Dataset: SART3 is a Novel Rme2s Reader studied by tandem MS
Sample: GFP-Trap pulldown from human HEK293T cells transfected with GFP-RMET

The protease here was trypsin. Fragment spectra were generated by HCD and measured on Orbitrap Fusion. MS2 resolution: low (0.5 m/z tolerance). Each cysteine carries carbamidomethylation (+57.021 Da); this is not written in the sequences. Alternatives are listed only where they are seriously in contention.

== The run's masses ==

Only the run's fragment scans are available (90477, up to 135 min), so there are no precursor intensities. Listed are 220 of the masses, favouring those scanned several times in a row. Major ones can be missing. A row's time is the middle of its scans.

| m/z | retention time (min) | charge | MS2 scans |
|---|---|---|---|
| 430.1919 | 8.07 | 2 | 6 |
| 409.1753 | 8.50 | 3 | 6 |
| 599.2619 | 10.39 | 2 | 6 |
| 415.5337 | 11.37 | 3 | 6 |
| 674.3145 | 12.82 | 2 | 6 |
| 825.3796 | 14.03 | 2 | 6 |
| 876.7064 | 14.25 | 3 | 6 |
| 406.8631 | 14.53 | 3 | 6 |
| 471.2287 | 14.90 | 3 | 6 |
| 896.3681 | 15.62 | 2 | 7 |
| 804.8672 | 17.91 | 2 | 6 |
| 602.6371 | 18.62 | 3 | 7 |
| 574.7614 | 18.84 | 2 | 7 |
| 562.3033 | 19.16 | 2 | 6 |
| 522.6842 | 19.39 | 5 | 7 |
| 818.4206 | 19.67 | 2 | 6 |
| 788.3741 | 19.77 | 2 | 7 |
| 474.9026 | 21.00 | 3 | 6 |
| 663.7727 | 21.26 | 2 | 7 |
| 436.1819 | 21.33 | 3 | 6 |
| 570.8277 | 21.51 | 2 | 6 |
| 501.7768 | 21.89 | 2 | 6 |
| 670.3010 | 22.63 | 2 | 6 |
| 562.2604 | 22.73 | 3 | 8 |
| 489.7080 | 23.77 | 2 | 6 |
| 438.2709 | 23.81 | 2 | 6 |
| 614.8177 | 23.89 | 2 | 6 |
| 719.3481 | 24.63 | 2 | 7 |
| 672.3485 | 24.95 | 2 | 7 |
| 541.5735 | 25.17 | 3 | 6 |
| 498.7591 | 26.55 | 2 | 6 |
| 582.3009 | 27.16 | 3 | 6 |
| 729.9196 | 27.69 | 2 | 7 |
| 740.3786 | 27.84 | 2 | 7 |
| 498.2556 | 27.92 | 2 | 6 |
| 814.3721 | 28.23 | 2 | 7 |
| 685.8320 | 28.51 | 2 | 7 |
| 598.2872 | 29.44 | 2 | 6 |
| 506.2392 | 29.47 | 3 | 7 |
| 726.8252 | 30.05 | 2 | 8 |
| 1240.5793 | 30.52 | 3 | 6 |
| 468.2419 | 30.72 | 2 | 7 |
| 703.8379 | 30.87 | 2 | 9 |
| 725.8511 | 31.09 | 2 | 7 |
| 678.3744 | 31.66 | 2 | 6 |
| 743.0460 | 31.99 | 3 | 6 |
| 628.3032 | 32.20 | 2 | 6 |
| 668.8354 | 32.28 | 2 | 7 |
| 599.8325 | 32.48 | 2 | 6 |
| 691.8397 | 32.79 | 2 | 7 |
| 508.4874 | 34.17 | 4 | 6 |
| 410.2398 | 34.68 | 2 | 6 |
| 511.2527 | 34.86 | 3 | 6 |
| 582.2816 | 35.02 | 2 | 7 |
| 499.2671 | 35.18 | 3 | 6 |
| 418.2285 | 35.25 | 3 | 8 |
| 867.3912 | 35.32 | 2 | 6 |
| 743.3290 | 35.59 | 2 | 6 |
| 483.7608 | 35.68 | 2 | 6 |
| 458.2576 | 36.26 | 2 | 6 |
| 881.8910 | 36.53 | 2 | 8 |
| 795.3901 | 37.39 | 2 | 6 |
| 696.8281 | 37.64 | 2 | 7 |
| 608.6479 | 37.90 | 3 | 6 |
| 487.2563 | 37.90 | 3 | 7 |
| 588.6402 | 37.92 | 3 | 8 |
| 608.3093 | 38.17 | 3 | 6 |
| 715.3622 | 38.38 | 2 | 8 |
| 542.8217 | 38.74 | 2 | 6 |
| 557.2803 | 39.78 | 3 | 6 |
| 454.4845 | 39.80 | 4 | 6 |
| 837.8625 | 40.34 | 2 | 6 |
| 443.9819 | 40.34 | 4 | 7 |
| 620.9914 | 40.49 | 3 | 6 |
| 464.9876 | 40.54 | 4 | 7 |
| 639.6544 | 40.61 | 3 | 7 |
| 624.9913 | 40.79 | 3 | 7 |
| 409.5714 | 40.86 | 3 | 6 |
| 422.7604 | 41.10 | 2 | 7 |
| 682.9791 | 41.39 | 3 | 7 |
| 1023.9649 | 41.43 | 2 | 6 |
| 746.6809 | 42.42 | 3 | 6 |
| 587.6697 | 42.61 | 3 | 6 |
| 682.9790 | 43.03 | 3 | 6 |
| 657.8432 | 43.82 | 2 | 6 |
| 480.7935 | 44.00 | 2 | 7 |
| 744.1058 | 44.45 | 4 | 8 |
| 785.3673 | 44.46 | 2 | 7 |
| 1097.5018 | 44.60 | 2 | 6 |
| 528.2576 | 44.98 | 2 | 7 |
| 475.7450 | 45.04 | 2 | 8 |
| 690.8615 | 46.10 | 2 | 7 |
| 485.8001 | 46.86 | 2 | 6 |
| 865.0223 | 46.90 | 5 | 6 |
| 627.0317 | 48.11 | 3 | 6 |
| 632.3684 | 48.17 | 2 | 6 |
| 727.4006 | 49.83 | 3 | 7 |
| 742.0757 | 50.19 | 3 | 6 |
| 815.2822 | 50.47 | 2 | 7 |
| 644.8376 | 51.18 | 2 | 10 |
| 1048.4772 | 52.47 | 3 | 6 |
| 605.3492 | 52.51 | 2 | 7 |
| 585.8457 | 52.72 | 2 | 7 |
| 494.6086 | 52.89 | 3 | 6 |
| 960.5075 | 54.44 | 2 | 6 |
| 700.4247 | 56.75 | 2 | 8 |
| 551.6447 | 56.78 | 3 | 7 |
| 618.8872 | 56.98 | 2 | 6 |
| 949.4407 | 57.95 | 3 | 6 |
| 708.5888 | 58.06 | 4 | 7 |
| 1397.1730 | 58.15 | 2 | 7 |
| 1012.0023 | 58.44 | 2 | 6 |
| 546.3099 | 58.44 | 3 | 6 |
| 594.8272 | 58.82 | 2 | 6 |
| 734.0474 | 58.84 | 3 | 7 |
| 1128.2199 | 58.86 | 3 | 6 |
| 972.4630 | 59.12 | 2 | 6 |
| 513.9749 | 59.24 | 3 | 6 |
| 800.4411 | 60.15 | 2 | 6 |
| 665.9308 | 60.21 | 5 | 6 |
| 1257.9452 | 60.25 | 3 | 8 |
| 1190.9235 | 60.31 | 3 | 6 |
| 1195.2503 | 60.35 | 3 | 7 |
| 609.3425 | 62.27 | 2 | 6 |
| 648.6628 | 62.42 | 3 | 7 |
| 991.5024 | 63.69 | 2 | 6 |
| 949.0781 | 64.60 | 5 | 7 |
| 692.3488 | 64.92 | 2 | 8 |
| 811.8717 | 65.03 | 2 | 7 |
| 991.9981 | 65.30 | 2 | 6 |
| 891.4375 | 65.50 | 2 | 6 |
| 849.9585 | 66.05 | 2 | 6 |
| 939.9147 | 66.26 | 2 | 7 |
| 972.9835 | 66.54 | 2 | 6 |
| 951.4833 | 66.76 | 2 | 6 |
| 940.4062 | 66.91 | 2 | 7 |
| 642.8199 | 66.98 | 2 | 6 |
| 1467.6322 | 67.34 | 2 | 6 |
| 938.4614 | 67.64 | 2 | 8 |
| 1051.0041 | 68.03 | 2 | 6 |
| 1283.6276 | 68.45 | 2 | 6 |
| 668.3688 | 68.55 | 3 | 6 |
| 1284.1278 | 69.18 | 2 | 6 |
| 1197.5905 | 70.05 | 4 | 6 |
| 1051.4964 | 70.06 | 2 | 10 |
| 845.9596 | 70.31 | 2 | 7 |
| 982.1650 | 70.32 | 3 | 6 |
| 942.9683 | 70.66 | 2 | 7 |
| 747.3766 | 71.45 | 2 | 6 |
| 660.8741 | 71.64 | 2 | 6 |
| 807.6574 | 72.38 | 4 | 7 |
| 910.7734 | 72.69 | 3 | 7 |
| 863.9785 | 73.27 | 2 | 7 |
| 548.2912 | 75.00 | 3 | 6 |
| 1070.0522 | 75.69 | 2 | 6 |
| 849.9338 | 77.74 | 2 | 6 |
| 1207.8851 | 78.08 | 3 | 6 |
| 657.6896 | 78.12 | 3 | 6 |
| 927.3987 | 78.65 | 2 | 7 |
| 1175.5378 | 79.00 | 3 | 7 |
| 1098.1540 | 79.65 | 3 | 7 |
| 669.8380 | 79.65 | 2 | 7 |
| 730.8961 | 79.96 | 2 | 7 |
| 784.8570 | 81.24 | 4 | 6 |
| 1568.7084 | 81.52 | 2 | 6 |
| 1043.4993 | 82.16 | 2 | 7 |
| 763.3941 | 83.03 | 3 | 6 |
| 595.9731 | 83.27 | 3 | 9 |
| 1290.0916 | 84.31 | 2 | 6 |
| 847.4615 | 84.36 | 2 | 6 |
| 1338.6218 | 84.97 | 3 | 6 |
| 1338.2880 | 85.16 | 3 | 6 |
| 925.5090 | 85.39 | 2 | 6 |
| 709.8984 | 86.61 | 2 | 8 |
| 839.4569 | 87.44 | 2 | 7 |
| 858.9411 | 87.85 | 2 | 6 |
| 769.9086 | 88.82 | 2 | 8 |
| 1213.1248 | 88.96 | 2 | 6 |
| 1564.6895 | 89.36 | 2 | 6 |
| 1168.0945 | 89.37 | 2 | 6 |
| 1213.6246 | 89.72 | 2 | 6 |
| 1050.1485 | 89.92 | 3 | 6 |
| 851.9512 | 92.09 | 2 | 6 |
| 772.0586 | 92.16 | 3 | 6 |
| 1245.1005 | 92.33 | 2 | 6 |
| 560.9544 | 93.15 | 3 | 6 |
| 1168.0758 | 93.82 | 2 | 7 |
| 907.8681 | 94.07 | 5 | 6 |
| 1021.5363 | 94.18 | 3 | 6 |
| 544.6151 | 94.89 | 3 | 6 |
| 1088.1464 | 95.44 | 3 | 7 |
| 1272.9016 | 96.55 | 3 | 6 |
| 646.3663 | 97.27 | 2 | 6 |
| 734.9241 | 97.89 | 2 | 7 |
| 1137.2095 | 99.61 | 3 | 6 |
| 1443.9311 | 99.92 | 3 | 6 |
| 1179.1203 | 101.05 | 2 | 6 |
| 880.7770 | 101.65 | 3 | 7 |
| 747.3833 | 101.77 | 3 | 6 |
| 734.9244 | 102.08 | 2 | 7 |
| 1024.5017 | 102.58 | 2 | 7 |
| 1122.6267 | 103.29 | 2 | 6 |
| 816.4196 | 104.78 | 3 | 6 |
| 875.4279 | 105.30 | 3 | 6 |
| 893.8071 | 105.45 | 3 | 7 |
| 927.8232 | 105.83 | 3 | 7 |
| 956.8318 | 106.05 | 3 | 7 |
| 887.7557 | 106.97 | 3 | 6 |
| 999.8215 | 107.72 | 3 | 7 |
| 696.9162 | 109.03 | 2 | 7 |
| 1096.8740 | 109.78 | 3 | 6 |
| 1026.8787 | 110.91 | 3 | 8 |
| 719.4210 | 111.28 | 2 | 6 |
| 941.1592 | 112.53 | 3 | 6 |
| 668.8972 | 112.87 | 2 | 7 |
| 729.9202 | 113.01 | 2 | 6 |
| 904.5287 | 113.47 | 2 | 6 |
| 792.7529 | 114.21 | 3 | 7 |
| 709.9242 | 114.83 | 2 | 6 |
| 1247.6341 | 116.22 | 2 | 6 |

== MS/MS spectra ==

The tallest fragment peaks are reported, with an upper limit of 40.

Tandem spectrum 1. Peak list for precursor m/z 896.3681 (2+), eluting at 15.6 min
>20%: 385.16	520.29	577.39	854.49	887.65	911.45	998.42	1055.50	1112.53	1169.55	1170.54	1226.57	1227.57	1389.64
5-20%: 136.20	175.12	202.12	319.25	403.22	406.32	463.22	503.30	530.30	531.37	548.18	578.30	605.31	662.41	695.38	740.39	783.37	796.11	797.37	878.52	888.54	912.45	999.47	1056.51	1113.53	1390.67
Ranking: {"GGSGGSYGGGGSGGGYGGGSGSR": 0.99}
Ions assigned:
| m/z | ion |
|---|---|
| 1226.57 | y16 |
| 1169.55 | y15 |
| 1227.57 | y16+i |
| 577.39 | y7 |
| 1112.53 | y14 |
| 911.45 | y11 |
| 887.65 | precursor-H2O²⁺ |
| 1055.50 | y13 |
| 998.42 | y12 |
| 1389.64 | y17 |
| 1170.54 | y15+i |
| 520.29 | y6 |
| 854.49 | y10 |
| 385.16 | b6-H2O |
| 548.18 | b7-H2O |
| 740.39 | y8 |
| 797.37 | y9 |
| 912.45 | y11+i |
| 1390.67 | y17+i |
| 175.12 | y1 |
| 605.31 | b8-H2O |
| 662.41 | b9-H2O |
| 1056.51 | y13+i |
| 406.32 | y4 |
| 1113.53 | y14+i |
| 136.20 | imm. Y |
| 796.11 | y20²⁺ |
| 503.30 | y6-NH3 |
| 319.25 | y3 |
| 202.12 | b3 |
| 999.47 | y12+i |
| 695.38 | y17²⁺ |
| 578.30 | y7+i |
| 403.22 | b6 |
| 463.22 | y5 |

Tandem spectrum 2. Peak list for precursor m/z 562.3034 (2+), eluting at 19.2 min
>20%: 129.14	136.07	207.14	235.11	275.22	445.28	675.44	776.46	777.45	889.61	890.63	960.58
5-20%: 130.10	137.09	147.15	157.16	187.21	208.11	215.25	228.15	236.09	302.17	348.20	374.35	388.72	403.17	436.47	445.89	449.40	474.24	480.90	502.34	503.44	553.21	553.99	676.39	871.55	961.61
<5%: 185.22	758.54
Ranking: {"YALTGDEVKK": 0.99}
Ions assigned:
| m/z | ion |
|---|---|
| 235.11 | b2 |
| 207.14 | a2 |
| 776.46 | y7 |
| 889.61 | y8 |
| 675.44 | y6 |
| 777.45 | y7+i |
| 890.63 | y8+i |
| 445.28 | y8²⁺ |
| 960.58 | y9 |
| 129.14 | y1-H2O |
| 275.22 | y2 |
| 676.39 | y6+i |
| 480.90 | y9²⁺ |
| 961.61 | y9+i |
| 147.15 | y1 |
| 348.20 | b3 |
| 503.44 | y4 |
| 553.21 | precursor-H2O²⁺ |
| 388.72 | y7²⁺ |
| 374.35 | y3 |
| 436.47 | y8-H2O²⁺ |
| 871.55 | y8-H2O |
| 449.40 | b4 |
| 758.54 | y7-H2O |

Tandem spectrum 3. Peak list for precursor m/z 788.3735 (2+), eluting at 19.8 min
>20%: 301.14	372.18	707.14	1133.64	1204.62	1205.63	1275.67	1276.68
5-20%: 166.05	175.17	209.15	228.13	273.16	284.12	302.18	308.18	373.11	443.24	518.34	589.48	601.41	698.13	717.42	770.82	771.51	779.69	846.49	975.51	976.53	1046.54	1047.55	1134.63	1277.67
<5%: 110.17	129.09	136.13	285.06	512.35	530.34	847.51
Ranking: {"YHAASAEEQATIER": 0.99}
Ions assigned:
| m/z | ion |
|---|---|
| 301.14 | b2 |
| 1275.67 | y12 |
| 1276.68 | y12+i |
| 1204.62 | y11 |
| 707.14 | y13²⁺ |
| 372.18 | b3 |
| 1133.64 | y10 |
| 1205.63 | y11+i |
| 284.12 | b2-NH3 |
| 273.16 | a2 |
| 1046.54 | y9 |
| 779.69 | precursor-H2O²⁺ |
| 1134.63 | y10+i |
| 443.24 | b4 |
| 975.51 | y8 |
| 175.17 | y1 |
| 846.49 | y7 |
| 717.42 | y6 |
| 373.11 | b3+i |
| 1047.55 | y9+i |
| 601.41 | b6 |
| 589.48 | y5 |
| 518.34 | y4 |
| 110.17 | imm. H |
| 847.51 | y7+i |
| 512.35 | b5-H2O |
| 530.34 | b5 |

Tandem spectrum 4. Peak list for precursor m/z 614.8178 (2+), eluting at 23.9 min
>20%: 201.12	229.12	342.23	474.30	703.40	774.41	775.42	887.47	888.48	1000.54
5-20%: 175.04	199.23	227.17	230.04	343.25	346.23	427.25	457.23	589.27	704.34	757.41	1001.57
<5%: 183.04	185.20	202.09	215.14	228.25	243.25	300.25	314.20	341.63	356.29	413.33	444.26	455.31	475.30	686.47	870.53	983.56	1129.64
Ranking: {"VEIIANDQGNR": 0.75, "VEILANDQGNR": 0.25}
Ions assigned, assuming the first:
| m/z | ion |
|---|---|
| 229.12 | b2 |
| 774.41 | y7 |
| 887.47 | y8 |
| 1000.54 | y9 |
| 775.42 | y7+i |
| 201.12 | a2 |
| 888.48 | y8+i |
| 474.30 | y4 |
| 342.23 | b3 |
| 703.40 | y6 |
| 1001.57 | y9+i |
| 704.34 | y6+i |
| 589.27 | y5 |
| 757.41 | y7-NH3 |
| 175.04 | y1 |
| 457.23 | y4-NH3 |
| 427.25 | a4 |
| 346.23 | y3 |
| 870.53 | y8-NH3 |
| 475.30 | y4+i |
| 983.56 | y9-NH3 |
| 1129.64 | y10 |
| 455.31 | b4 |
| 444.26 | y8²⁺ |
| 314.20 | a3 |

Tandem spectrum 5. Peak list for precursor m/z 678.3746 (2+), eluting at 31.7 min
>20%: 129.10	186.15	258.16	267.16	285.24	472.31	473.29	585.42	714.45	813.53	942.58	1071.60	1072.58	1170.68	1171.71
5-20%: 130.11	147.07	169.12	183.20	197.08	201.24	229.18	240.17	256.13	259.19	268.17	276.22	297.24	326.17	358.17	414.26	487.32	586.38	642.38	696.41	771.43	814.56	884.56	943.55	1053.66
Ranking: {"GKVEEVELPVEK": 0.99}
Ions assigned:
| m/z | ion |
|---|---|
| 472.31 | y4 |
| 129.10 | y1-H2O |
| 186.15 | b2 |
| 1071.60 | y9 |
| 1170.68 | y10 |
| 285.24 | b3 |
| 942.58 | y8 |
| 1171.71 | y10+i |
| 267.16 | b3-H2O |
| 1072.58 | y9+i |
| 473.29 | y4+i |
| 585.42 | y5 |
| 714.45 | y6 |
| 258.16 | y2-H2O |
| 813.53 | y7 |
| 276.22 | y2 |
| 884.56 | b8 |
| 358.17 | y3-NH3 or y6²⁺ |
| 147.07 | y1 |
| 169.12 | b2-NH3 |
| 414.26 | b4 |
| 586.38 | y5+i |
| 642.38 | b6 |
| 771.43 | b7 |
| 814.56 | y7+i |
| 943.55 | y8+i |
| 696.41 | y6-H2O |
| 1053.66 | y9-H2O |

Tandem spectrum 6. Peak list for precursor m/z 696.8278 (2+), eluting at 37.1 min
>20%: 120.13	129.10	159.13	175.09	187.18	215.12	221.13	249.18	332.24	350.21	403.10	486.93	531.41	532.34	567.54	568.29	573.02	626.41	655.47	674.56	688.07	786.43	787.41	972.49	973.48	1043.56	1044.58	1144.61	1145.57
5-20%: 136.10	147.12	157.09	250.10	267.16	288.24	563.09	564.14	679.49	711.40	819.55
Ranking: {"TFTAWCNSHLR": 0.99}
Ions assigned:
| m/z | ion |
|---|---|
| 221.13 | a2 |
| 972.49 | y7 |
| 786.43 | y6 |
| 1144.61 | y9 |
| 249.18 | b2 |
| 1043.56 | y8 |
| 573.02 | y9²⁺ |
| 120.13 | imm. F |
| 973.48 | y7+i |
| 332.24 | b3-H2O |
| 1145.57 | y9+i |
| 175.09 | y1 |
| 159.13 | imm. W |
| 486.93 | y7²⁺ |
| 403.10 | b4-H2O |
| 688.07 | precursor-H2O²⁺ |
| 350.21 | b3 |
| 626.41 | y5 |
| 787.41 | y6+i |
| 1044.58 | y8+i |
| 157.09 | y1-H2O |
| 288.24 | y2 |

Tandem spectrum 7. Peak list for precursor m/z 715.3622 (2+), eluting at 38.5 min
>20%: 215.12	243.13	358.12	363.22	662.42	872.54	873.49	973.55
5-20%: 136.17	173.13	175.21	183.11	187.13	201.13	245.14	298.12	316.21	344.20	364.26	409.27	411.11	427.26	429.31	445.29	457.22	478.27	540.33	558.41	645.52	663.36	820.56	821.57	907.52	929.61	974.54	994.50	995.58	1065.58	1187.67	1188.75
Ranking: {"IEDVTPIPSDSTR": 0.99}
Ions assigned:
| m/z | ion |
|---|---|
| 872.54 | y8 |
| 662.42 | y6 |
| 873.49 | y8+i |
| 363.22 | y3 |
| 973.55 | y9 |
| 358.12 | b3 |
| 243.13 | b2 |
| 215.12 | a2 |
| 429.31 | a4 |
| 974.54 | y9+i |
| 1187.67 | y11 |
| 663.36 | y6+i |
| 364.26 | y3+i |
| 478.27 | y4 |
| 558.41 | b5 |
| 457.22 | b4 |
| 540.33 | b5-H2O |
| 175.21 | y1 |
| 1188.75 | y11+i |

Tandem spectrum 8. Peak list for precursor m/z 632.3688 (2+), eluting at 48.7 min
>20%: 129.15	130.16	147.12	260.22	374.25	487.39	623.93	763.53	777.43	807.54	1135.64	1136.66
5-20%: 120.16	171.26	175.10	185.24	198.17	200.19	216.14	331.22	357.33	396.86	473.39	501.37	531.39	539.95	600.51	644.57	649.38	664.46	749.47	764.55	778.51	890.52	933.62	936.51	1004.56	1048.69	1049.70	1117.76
Ranking: {"KSDGIYIINLK": 0.99}
Ions assigned:
| m/z | ion |
|---|---|
| 129.15 | y1-H2O |
| 1135.64 | y10 |
| 1136.66 | y10+i |
| 147.12 | y1 |
| 763.53 | y6 |
| 487.39 | y4 |
| 777.43 | b7 |
| 374.25 | y3 |
| 260.22 | y2 |
| 357.33 | y3-NH3 |
| 1048.69 | y9 |
| 501.37 | b5 |
| 331.22 | b3 |
| 933.62 | y8 |
| 216.14 | b2 |
| 890.52 | b8 |
| 1004.56 | b9 |
| 749.47 | a7 |
| 664.46 | b6 |
| 600.51 | y5 |
| 778.51 | b7+i |
| 764.55 | y6+i |
| 198.17 | b2-H2O |

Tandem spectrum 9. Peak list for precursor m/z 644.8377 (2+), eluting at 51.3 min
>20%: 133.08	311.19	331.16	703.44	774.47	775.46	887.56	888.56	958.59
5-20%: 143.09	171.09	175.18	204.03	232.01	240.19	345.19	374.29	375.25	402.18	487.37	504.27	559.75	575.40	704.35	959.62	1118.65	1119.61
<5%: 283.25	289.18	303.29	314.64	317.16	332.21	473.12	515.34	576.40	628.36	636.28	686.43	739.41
Ranking: {"GLCAIAQAESLR": 0.99}
Ions assigned:
| m/z | ion |
|---|---|
| 774.47 | y7 |
| 887.56 | y8 |
| 958.59 | y9 |
| 775.46 | y7+i |
| 703.44 | y6 |
| 331.16 | b3 |
| 888.56 | y8+i |
| 959.62 | y9+i |
| 402.18 | b4 |
| 143.09 | a2 |
| 575.40 | y5 |
| 704.35 | y6+i |
| 375.25 | y3 |
| 1118.65 | y10 |
| 1119.61 | y10+i |
| 171.09 | b2 |
| 504.27 | y4 |
| 175.18 | y1 |
| 559.75 | y10²⁺ |
| 374.29 | a4 |
| 515.34 | b5 |
| 576.40 | y5+i |
| 303.29 | a3 |

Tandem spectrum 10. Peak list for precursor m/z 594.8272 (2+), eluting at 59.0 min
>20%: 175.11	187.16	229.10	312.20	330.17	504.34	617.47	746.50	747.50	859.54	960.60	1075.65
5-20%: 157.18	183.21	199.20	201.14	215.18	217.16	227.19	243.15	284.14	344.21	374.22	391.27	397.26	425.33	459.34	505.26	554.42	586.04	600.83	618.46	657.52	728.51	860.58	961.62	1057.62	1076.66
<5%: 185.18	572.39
Ranking: {"IDTIEIITDR": 0.99}
Ions assigned:
| m/z | ion |
|---|---|
| 746.50 | y6 |
| 617.47 | y5 |
| 229.10 | b2 |
| 504.34 | y4 |
| 747.50 | y6+i |
| 960.60 | y8 |
| 1075.65 | y9 |
| 330.17 | b3 |
| 175.11 | y1 |
| 312.20 | b3-H2O |
| 859.54 | y7 |
| 961.62 | y8+i |
| 391.27 | y3 |
| 1076.66 | y9+i |
| 201.14 | a2 |
| 618.46 | y5+i |
| 860.58 | y7+i |
| 728.51 | y6-H2O |
| 1057.62 | y9-H2O |
| 505.26 | y4+i |
| 157.18 | y1-H2O |
| 586.04 | precursor-H2O²⁺ |
| 374.22 | y3-NH3 |
| 425.33 | b4-H2O |
| 554.42 | b5-H2O |
| 572.39 | b5 |

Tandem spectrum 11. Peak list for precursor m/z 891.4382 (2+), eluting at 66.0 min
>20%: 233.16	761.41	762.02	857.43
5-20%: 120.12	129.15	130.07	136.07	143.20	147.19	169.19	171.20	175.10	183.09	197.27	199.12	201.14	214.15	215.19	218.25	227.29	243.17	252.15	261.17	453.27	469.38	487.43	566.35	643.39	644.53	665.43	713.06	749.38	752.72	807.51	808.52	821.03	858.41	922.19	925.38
Ranking: {"M[Oxidation]LPPEELVPYYTDAK": 0.90}
Ions assigned:
| m/z | ion |
|---|---|
| 761.41 | y13²⁺ |
| 857.43 | y7 |
| 233.16 | a2 |
| 129.15 | y1-H2O |
| 120.12 | a1 |
| 147.19 | y1 |
| 261.17 | b2 |
| 713.06 | y12²⁺ |
| 136.07 | imm. Y |
| 858.41 | y7+i |
| 218.25 | y2 |
| 925.38 | b8 |
| 243.17 | b2-H2O |
| 566.35 | b5-H2O |
| 201.14 | y2-NH3 |

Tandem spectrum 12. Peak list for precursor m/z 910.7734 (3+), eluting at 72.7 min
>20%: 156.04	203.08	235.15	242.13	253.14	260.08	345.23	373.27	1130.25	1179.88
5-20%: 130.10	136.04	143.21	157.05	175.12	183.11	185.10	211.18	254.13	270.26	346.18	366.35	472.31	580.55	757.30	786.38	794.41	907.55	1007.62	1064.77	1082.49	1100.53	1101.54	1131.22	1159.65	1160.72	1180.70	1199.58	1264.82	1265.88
Ranking: {"TTGIVMDSGDGVTHTVPIYEGYALPH": 0.90}
Ions assigned:
| m/z | ion |
|---|---|
| 253.14 | y2 |
| 242.13 | b3-H2O |
| 235.15 | y2-H2O |
| 345.23 | a4 |
| 1130.25 | y21²⁺ |
| 1179.88 | y22²⁺ |
| 373.27 | b4 |
| 156.04 | y1 |
| 260.08 | b3 |
| 203.08 | b2 |
| 1064.77 | y20²⁺ |
| 175.12 | a2 |
| 1159.65 | y10 |
| 1160.72 | y10+i |
| 472.31 | b5 |
| 185.10 | b2-H2O |
| 136.04 | imm. Y |
| 1264.82 | y24²⁺ |
| 366.35 | y3 |
| 580.55 | y10²⁺ |

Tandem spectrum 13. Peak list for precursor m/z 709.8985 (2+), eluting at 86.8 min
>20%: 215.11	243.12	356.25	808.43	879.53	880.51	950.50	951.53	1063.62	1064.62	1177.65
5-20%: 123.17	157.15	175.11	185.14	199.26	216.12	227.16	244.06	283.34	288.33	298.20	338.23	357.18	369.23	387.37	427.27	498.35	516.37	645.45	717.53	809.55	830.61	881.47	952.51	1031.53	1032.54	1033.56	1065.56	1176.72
Ranking: {"LELLAAYEEVIR": 0.99}
Ions assigned:
| m/z | ion |
|---|---|
| 243.12 | b2 |
| 950.50 | y8 |
| 951.53 | y8+i |
| 879.53 | y7 |
| 356.25 | b3 |
| 1063.62 | y9 |
| 215.11 | a2 |
| 808.43 | y6 |
| 880.51 | y7+i |
| 1064.62 | y9+i |
| 809.55 | y6+i |
| 175.11 | y1 |
| 645.45 | y5 |
| 1176.72 | y10 |
| 157.15 | y1-H2O |
| 1032.54 | b9 |
| 357.18 | b3+i |
| 387.37 | y3 |
| 516.37 | y4 |
| 498.35 | y4-H2O |
| 369.23 | y3-H2O |
| 338.23 | b3-H2O |
| 288.33 | y2 |
| 1033.56 | b9+i |

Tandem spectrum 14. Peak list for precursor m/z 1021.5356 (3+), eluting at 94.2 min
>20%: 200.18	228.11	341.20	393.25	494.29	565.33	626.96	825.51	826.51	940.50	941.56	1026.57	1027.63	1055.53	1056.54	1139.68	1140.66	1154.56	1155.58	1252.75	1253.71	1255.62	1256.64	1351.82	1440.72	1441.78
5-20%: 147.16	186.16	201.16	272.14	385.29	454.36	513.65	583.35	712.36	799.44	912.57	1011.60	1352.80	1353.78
Ranking: {"NIILEEGKEILVGDVGQTVDDPYATFVK": 0.99}
Ions assigned:
| m/z | ion |
|---|---|
| 200.18 | a2 |
| 825.51 | y7 |
| 228.11 | b2 |
| 341.20 | b3 |
| 1055.53 | y9 |
| 1255.62 | y11 |
| 1154.56 | y10 |
| 1139.68 | b10 |
| 826.51 | y7+i |
| 1026.57 | b9 |
| 494.29 | y4 |
| 1056.54 | y9+i |
| 393.25 | y3 |
| 1155.58 | y10+i |
| 1252.75 | b11 |
| 1256.64 | y11+i |
| 1351.82 | b12 |
| 1140.66 | b10+i |
| 940.50 | y8 |
| 1440.72 | y13 |
| 626.96 | b11²⁺ |
| 565.33 | y5 |
| 1253.71 | b11+i |
| 1441.78 | y13+i |
| 941.56 | y8+i |
| 1027.63 | b9+i |
| 712.36 | b6 |
| 583.35 | b5 |
| 454.36 | b4 |
| 513.65 | b9²⁺ |
| 147.16 | y1 |
| 1352.80 | b12+i |
| 385.29 | b7²⁺ |

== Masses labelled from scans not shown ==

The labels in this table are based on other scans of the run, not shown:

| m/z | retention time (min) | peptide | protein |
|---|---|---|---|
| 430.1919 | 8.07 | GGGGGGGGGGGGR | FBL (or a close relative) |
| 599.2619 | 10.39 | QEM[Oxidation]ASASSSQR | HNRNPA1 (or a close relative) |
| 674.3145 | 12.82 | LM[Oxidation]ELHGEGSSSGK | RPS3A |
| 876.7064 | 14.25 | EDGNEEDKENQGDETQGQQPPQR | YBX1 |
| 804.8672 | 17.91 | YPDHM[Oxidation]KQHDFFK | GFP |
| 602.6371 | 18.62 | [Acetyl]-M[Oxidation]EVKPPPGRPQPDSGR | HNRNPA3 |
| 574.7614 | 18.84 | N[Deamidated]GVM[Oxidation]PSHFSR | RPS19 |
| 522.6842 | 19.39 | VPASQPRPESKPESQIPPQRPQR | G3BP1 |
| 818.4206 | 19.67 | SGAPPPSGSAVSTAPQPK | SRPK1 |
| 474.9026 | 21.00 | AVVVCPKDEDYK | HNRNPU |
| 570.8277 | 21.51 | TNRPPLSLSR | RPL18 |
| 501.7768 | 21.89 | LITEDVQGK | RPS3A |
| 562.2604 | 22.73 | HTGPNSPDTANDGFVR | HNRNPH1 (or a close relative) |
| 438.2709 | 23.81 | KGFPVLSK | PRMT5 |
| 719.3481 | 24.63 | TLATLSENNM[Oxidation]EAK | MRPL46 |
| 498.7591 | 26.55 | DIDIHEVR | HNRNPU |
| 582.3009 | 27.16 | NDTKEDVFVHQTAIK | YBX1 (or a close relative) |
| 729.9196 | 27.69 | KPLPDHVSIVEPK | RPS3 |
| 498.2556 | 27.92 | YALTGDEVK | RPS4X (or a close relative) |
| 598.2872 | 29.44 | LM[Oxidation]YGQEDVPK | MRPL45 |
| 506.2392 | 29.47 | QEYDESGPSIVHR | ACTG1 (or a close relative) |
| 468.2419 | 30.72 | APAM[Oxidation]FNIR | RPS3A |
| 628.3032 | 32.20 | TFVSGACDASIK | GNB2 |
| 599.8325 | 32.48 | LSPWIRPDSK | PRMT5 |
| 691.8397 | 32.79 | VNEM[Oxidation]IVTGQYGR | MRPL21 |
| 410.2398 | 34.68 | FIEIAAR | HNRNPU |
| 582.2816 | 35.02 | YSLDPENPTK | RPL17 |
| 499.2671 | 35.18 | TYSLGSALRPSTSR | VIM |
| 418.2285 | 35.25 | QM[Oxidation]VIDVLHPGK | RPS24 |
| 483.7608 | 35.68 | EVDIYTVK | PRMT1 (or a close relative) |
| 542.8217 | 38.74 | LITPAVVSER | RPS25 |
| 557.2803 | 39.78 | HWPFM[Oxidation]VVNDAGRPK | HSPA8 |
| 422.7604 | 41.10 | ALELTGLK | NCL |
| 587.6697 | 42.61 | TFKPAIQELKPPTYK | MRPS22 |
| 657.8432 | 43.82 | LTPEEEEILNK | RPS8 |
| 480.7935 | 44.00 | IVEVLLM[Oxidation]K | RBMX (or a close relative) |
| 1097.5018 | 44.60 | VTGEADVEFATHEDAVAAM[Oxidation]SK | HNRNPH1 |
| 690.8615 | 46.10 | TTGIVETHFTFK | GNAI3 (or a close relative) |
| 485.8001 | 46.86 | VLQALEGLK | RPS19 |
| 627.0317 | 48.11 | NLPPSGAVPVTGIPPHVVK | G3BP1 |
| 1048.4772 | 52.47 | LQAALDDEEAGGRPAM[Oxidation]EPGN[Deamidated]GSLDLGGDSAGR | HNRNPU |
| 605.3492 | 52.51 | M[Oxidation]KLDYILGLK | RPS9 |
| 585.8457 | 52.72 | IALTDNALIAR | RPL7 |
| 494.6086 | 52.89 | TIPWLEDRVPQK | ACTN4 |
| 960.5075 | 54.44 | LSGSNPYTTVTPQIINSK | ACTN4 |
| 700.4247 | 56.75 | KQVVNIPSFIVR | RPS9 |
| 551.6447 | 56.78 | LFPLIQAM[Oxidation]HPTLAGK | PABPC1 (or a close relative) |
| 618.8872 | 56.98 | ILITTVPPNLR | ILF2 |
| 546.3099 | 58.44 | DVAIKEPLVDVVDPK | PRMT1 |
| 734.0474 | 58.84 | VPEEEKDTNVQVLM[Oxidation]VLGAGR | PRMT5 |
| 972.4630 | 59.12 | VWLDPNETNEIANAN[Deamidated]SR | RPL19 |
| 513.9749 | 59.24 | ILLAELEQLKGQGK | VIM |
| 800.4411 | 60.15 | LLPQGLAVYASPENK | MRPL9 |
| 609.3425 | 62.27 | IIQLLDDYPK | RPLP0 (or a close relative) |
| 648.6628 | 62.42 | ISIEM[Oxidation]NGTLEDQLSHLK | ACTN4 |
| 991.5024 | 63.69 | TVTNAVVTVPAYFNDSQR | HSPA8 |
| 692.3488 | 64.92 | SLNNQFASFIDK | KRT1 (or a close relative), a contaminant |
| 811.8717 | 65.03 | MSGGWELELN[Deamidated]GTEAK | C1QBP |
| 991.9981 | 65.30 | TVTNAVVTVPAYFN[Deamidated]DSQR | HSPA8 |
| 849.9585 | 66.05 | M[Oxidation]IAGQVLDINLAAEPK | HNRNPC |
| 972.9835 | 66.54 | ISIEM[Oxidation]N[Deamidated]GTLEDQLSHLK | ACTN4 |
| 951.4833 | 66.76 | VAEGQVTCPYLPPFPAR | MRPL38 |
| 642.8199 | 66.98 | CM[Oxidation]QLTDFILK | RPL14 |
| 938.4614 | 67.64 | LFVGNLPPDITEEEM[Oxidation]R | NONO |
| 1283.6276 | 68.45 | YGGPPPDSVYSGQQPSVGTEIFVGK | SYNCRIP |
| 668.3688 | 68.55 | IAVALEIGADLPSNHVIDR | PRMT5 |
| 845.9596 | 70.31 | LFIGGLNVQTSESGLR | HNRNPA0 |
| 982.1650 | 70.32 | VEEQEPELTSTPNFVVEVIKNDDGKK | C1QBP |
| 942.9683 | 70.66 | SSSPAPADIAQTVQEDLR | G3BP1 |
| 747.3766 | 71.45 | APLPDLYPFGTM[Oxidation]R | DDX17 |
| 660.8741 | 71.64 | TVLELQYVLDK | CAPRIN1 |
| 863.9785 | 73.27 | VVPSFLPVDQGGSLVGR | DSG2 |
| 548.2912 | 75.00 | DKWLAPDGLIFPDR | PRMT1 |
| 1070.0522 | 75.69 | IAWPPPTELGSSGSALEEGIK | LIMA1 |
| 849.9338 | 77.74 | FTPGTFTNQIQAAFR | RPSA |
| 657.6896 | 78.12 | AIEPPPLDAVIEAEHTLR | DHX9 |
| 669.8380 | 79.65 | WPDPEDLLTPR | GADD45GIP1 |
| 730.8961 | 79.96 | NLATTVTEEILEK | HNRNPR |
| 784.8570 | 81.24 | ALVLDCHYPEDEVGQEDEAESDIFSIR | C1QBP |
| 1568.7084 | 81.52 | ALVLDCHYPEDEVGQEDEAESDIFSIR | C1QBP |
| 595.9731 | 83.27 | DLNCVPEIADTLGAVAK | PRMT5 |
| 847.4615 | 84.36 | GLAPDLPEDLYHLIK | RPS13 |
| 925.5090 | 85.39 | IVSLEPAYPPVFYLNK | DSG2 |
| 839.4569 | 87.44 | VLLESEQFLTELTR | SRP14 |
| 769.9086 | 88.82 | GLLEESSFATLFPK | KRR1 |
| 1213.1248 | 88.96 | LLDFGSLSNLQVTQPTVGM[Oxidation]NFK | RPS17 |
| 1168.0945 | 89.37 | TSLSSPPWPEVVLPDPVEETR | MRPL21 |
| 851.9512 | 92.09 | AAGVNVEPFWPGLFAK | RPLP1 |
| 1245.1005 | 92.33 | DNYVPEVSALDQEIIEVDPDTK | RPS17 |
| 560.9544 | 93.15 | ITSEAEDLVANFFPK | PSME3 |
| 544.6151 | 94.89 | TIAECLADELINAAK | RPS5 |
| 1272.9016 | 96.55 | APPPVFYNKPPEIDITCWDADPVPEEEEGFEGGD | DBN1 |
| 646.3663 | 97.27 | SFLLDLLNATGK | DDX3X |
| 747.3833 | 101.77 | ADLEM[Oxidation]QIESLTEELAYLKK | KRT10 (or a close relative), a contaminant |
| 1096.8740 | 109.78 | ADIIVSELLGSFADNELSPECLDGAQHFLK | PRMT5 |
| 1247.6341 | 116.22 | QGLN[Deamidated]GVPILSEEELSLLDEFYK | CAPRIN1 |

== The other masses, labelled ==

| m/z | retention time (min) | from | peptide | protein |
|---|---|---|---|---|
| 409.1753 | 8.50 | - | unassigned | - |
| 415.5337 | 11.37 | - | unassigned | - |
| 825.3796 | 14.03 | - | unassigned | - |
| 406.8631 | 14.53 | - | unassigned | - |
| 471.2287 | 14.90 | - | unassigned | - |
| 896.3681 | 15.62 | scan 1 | GGSGGSYGGGGSGGGYGGGSGSR | KRT9 (or a close relative), a contaminant |
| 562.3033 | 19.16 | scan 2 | YALTGDEVKK | RPS4X (or a close relative) |
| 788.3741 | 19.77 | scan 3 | YHAASAEEQATIER | MRPS7 |
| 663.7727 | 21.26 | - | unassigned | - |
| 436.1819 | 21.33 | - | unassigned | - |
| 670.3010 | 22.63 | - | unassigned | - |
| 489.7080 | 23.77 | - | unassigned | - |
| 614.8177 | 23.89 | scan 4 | VEIIANDQGNR (I or L uncertain) | HSPA8 (or a close relative) |
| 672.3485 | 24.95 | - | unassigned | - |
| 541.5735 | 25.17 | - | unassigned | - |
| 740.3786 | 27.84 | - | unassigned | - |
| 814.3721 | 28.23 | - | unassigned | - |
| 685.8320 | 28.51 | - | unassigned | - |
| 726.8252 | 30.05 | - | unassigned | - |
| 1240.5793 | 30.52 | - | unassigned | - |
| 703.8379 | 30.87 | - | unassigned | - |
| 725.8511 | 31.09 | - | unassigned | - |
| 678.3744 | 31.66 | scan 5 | GKVEEVELPVEK | PRMT1 (or a close relative) |
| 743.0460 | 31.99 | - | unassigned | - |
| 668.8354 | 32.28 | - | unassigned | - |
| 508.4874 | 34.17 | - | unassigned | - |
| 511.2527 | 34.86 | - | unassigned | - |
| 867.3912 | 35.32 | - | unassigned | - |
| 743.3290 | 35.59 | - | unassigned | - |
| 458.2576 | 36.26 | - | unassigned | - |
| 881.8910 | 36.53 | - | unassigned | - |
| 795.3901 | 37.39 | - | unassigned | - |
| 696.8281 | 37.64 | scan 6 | TFTAWCNSHLR | ACTN4 (or a close relative) |
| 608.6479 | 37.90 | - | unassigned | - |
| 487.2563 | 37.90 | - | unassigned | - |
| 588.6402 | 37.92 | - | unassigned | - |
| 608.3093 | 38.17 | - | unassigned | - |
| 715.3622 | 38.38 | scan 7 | IEDVTPIPSDSTR | RPS14 |
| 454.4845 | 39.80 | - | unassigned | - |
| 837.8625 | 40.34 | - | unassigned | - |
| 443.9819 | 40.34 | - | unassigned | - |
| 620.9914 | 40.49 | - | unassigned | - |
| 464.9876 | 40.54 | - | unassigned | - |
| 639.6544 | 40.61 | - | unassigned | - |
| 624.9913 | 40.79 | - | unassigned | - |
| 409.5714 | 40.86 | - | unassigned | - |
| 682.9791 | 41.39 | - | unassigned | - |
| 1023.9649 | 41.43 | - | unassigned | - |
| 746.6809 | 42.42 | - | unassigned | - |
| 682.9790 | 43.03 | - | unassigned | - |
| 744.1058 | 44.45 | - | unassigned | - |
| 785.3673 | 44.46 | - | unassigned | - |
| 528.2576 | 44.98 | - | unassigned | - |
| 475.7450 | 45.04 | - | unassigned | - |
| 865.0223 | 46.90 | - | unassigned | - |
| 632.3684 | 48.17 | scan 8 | KSDGIYIINLK | RPSA (or a close relative) |
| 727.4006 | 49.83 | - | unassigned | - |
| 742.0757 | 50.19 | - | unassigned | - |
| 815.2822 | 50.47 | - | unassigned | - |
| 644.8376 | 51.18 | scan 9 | GLCAIAQAESLR | RPS3 |
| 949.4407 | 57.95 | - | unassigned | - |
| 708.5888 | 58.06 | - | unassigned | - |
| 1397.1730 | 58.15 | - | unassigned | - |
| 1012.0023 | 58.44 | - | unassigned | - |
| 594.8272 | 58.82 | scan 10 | IDTIEIITDR | HNRNPA2B1 |
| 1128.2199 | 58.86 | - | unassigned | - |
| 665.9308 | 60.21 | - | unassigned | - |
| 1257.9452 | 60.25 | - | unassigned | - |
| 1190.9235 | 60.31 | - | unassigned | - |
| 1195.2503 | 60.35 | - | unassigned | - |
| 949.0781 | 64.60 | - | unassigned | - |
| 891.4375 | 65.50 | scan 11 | M[Oxidation]LPPEELVPYYTDAK | MRPL15 |
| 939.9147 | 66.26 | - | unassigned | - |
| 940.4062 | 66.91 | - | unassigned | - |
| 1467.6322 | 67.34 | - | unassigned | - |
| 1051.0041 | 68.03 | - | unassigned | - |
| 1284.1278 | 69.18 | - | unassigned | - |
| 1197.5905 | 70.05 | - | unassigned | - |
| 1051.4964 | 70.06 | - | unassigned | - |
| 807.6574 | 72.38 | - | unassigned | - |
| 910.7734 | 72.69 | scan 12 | TTGIVMDSGDGVTHTVPIYEGYALPH | ACTG1 (or a close relative) |
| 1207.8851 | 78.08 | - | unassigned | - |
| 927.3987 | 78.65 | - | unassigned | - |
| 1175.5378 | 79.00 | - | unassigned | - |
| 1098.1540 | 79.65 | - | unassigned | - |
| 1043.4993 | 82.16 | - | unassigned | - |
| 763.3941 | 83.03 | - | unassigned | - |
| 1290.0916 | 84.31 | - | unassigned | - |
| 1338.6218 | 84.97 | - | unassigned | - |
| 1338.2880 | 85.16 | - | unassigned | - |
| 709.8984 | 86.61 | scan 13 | LELLAAYEEVIR | DBN1 |
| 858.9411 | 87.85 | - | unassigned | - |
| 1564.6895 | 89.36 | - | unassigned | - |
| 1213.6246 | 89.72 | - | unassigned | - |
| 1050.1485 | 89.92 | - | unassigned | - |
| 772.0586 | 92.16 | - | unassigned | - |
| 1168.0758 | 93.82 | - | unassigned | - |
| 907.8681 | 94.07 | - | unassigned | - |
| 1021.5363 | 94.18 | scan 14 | NIILEEGKEILVGDVGQTVDDPYATFVK | CFL1 |
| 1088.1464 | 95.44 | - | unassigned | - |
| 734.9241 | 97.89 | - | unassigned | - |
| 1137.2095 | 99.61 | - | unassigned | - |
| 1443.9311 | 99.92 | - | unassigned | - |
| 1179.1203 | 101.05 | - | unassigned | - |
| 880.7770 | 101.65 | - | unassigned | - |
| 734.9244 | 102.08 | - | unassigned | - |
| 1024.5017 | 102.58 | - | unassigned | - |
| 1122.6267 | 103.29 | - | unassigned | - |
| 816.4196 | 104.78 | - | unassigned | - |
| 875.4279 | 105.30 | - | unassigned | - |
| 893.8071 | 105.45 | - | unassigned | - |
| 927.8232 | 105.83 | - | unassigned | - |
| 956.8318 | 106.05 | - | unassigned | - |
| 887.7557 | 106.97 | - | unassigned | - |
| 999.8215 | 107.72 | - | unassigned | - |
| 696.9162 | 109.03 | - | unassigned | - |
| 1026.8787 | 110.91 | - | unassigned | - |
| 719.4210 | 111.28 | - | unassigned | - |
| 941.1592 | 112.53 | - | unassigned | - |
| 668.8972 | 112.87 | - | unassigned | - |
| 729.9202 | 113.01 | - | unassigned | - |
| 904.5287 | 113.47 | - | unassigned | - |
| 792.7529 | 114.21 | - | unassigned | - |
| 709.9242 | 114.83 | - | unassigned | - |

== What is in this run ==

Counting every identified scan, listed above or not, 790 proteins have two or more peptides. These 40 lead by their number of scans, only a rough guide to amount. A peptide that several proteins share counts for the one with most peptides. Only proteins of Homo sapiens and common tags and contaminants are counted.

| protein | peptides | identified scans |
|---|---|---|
| Green fluorescent protein (GFP, P42212, Aequorea victoria) | 30 | 1210 |
| Actin, cytoplasmic 2 (ACTG1, P63261) | 45 | 1206 |
| Spectrin alpha chain, non-erythrocytic 1 (SPTAN1, Q13813) | 158 | 602 |
| Spectrin beta chain, non-erythrocytic 1 (SPTBN1, Q01082) | 125 | 471 |
| Alpha-actinin-4 (ACTN4, O43707) | 63 | 431 |
| Complement component 1 Q subcomponent-binding protein, mitochondrial (C1QBP, Q07021) | 15 | 418 |
| Heterogeneous nuclear ribonucleoprotein U (HNRNPU, Q00839) | 44 | 265 |
| Protein arginine N-methyltransferase 1 (PRMT1, Q99873) | 24 | 220 |
| Heat shock cognate 71 kDa protein (HSPA8, P11142) | 35 | 207 |
| Heterogeneous nuclear ribonucleoprotein A1 (HNRNPA1, P09651) | 27 | 206 |
| Protein arginine N-methyltransferase 5 (PRMT5, O14744) | 34 | 192 |
| Small ribosomal subunit protein eS1 (RPS3A, P61247) | 21 | 190 |
| Vimentin (VIM, P08670) | 39 | 187 |
| Small ribosomal subunit protein uS3 (RPS3, P23396) | 21 | 171 |
| Drebrin (DBN1, Q16643) | 28 | 154 |
| Keratin, type II cytoskeletal 1 (KRT1, P04264), a common contaminant | 36 | 153 |
| Heterogeneous nuclear ribonucleoprotein H (HNRNPH1, P31943) | 18 | 147 |
| Probable ATP-dependent RNA helicase DDX5 (DDX5, P17844) | 39 | 144 |
| LIM domain and actin-binding protein 1 (LIMA1, Q9UHB6) | 35 | 135 |
| Nucleolin (NCL, P19338) | 24 | 134 |
| Ras GTPase-activating protein-binding protein 1 (G3BP1, Q13283) | 21 | 133 |
| Small ribosomal subunit protein eS12 (RPS12, P25398) | 10 | 131 |
| Heterogeneous nuclear ribonucleoproteins A2/B1 (HNRNPA2B1, P22626) | 24 | 125 |
| Heterogeneous nuclear ribonucleoprotein A3 (HNRNPA3, P51991) | 27 | 122 |
| Small ribosomal subunit protein eS4, X isoform (RPS4X, P62701) | 19 | 122 |
| Nucleolar RNA helicase 2 (DDX21, Q9NR30) | 36 | 119 |
| Small ribosomal subunit protein uS5 (RPS2, P15880) | 14 | 119 |
| Small ribosomal subunit protein uS9 (RPS16, P62249) | 13 | 116 |
| Alpha-actinin-1 (ACTN1, P12814) | 31 | 114 |
| ATP-dependent RNA helicase A (DHX9, Q08211) | 37 | 112 |
| Polyadenylate-binding protein 1 (PABPC1, P11940) | 30 | 110 |
| Keratin, type I cytoskeletal 9 (KRT9, P35527), a common contaminant | 27 | 106 |
| Heat shock 70 kDa protein 1A (HSPA1A, P0DMV8) | 25 | 105 |
| Keratin, type I cytoskeletal 10 (KRT10, P13645), a common contaminant | 30 | 101 |
| Heterogeneous nuclear ribonucleoprotein Q (SYNCRIP, O60506) | 26 | 101 |
| Spectrin beta chain, non-erythrocytic 2 (SPTBN2, O15020) | 45 | 100 |
| Interleukin enhancer-binding factor 3 (ILF3, Q12906) | 32 | 100 |
| ATP-dependent RNA helicase DDX3X (DDX3X, O00571) | 30 | 99 |
| Heterogeneous nuclear ribonucleoprotein M (HNRNPM, P52272) | 26 | 99 |
| Small ribosomal subunit protein uS15 (RPS13, P62277) | 15 | 98 |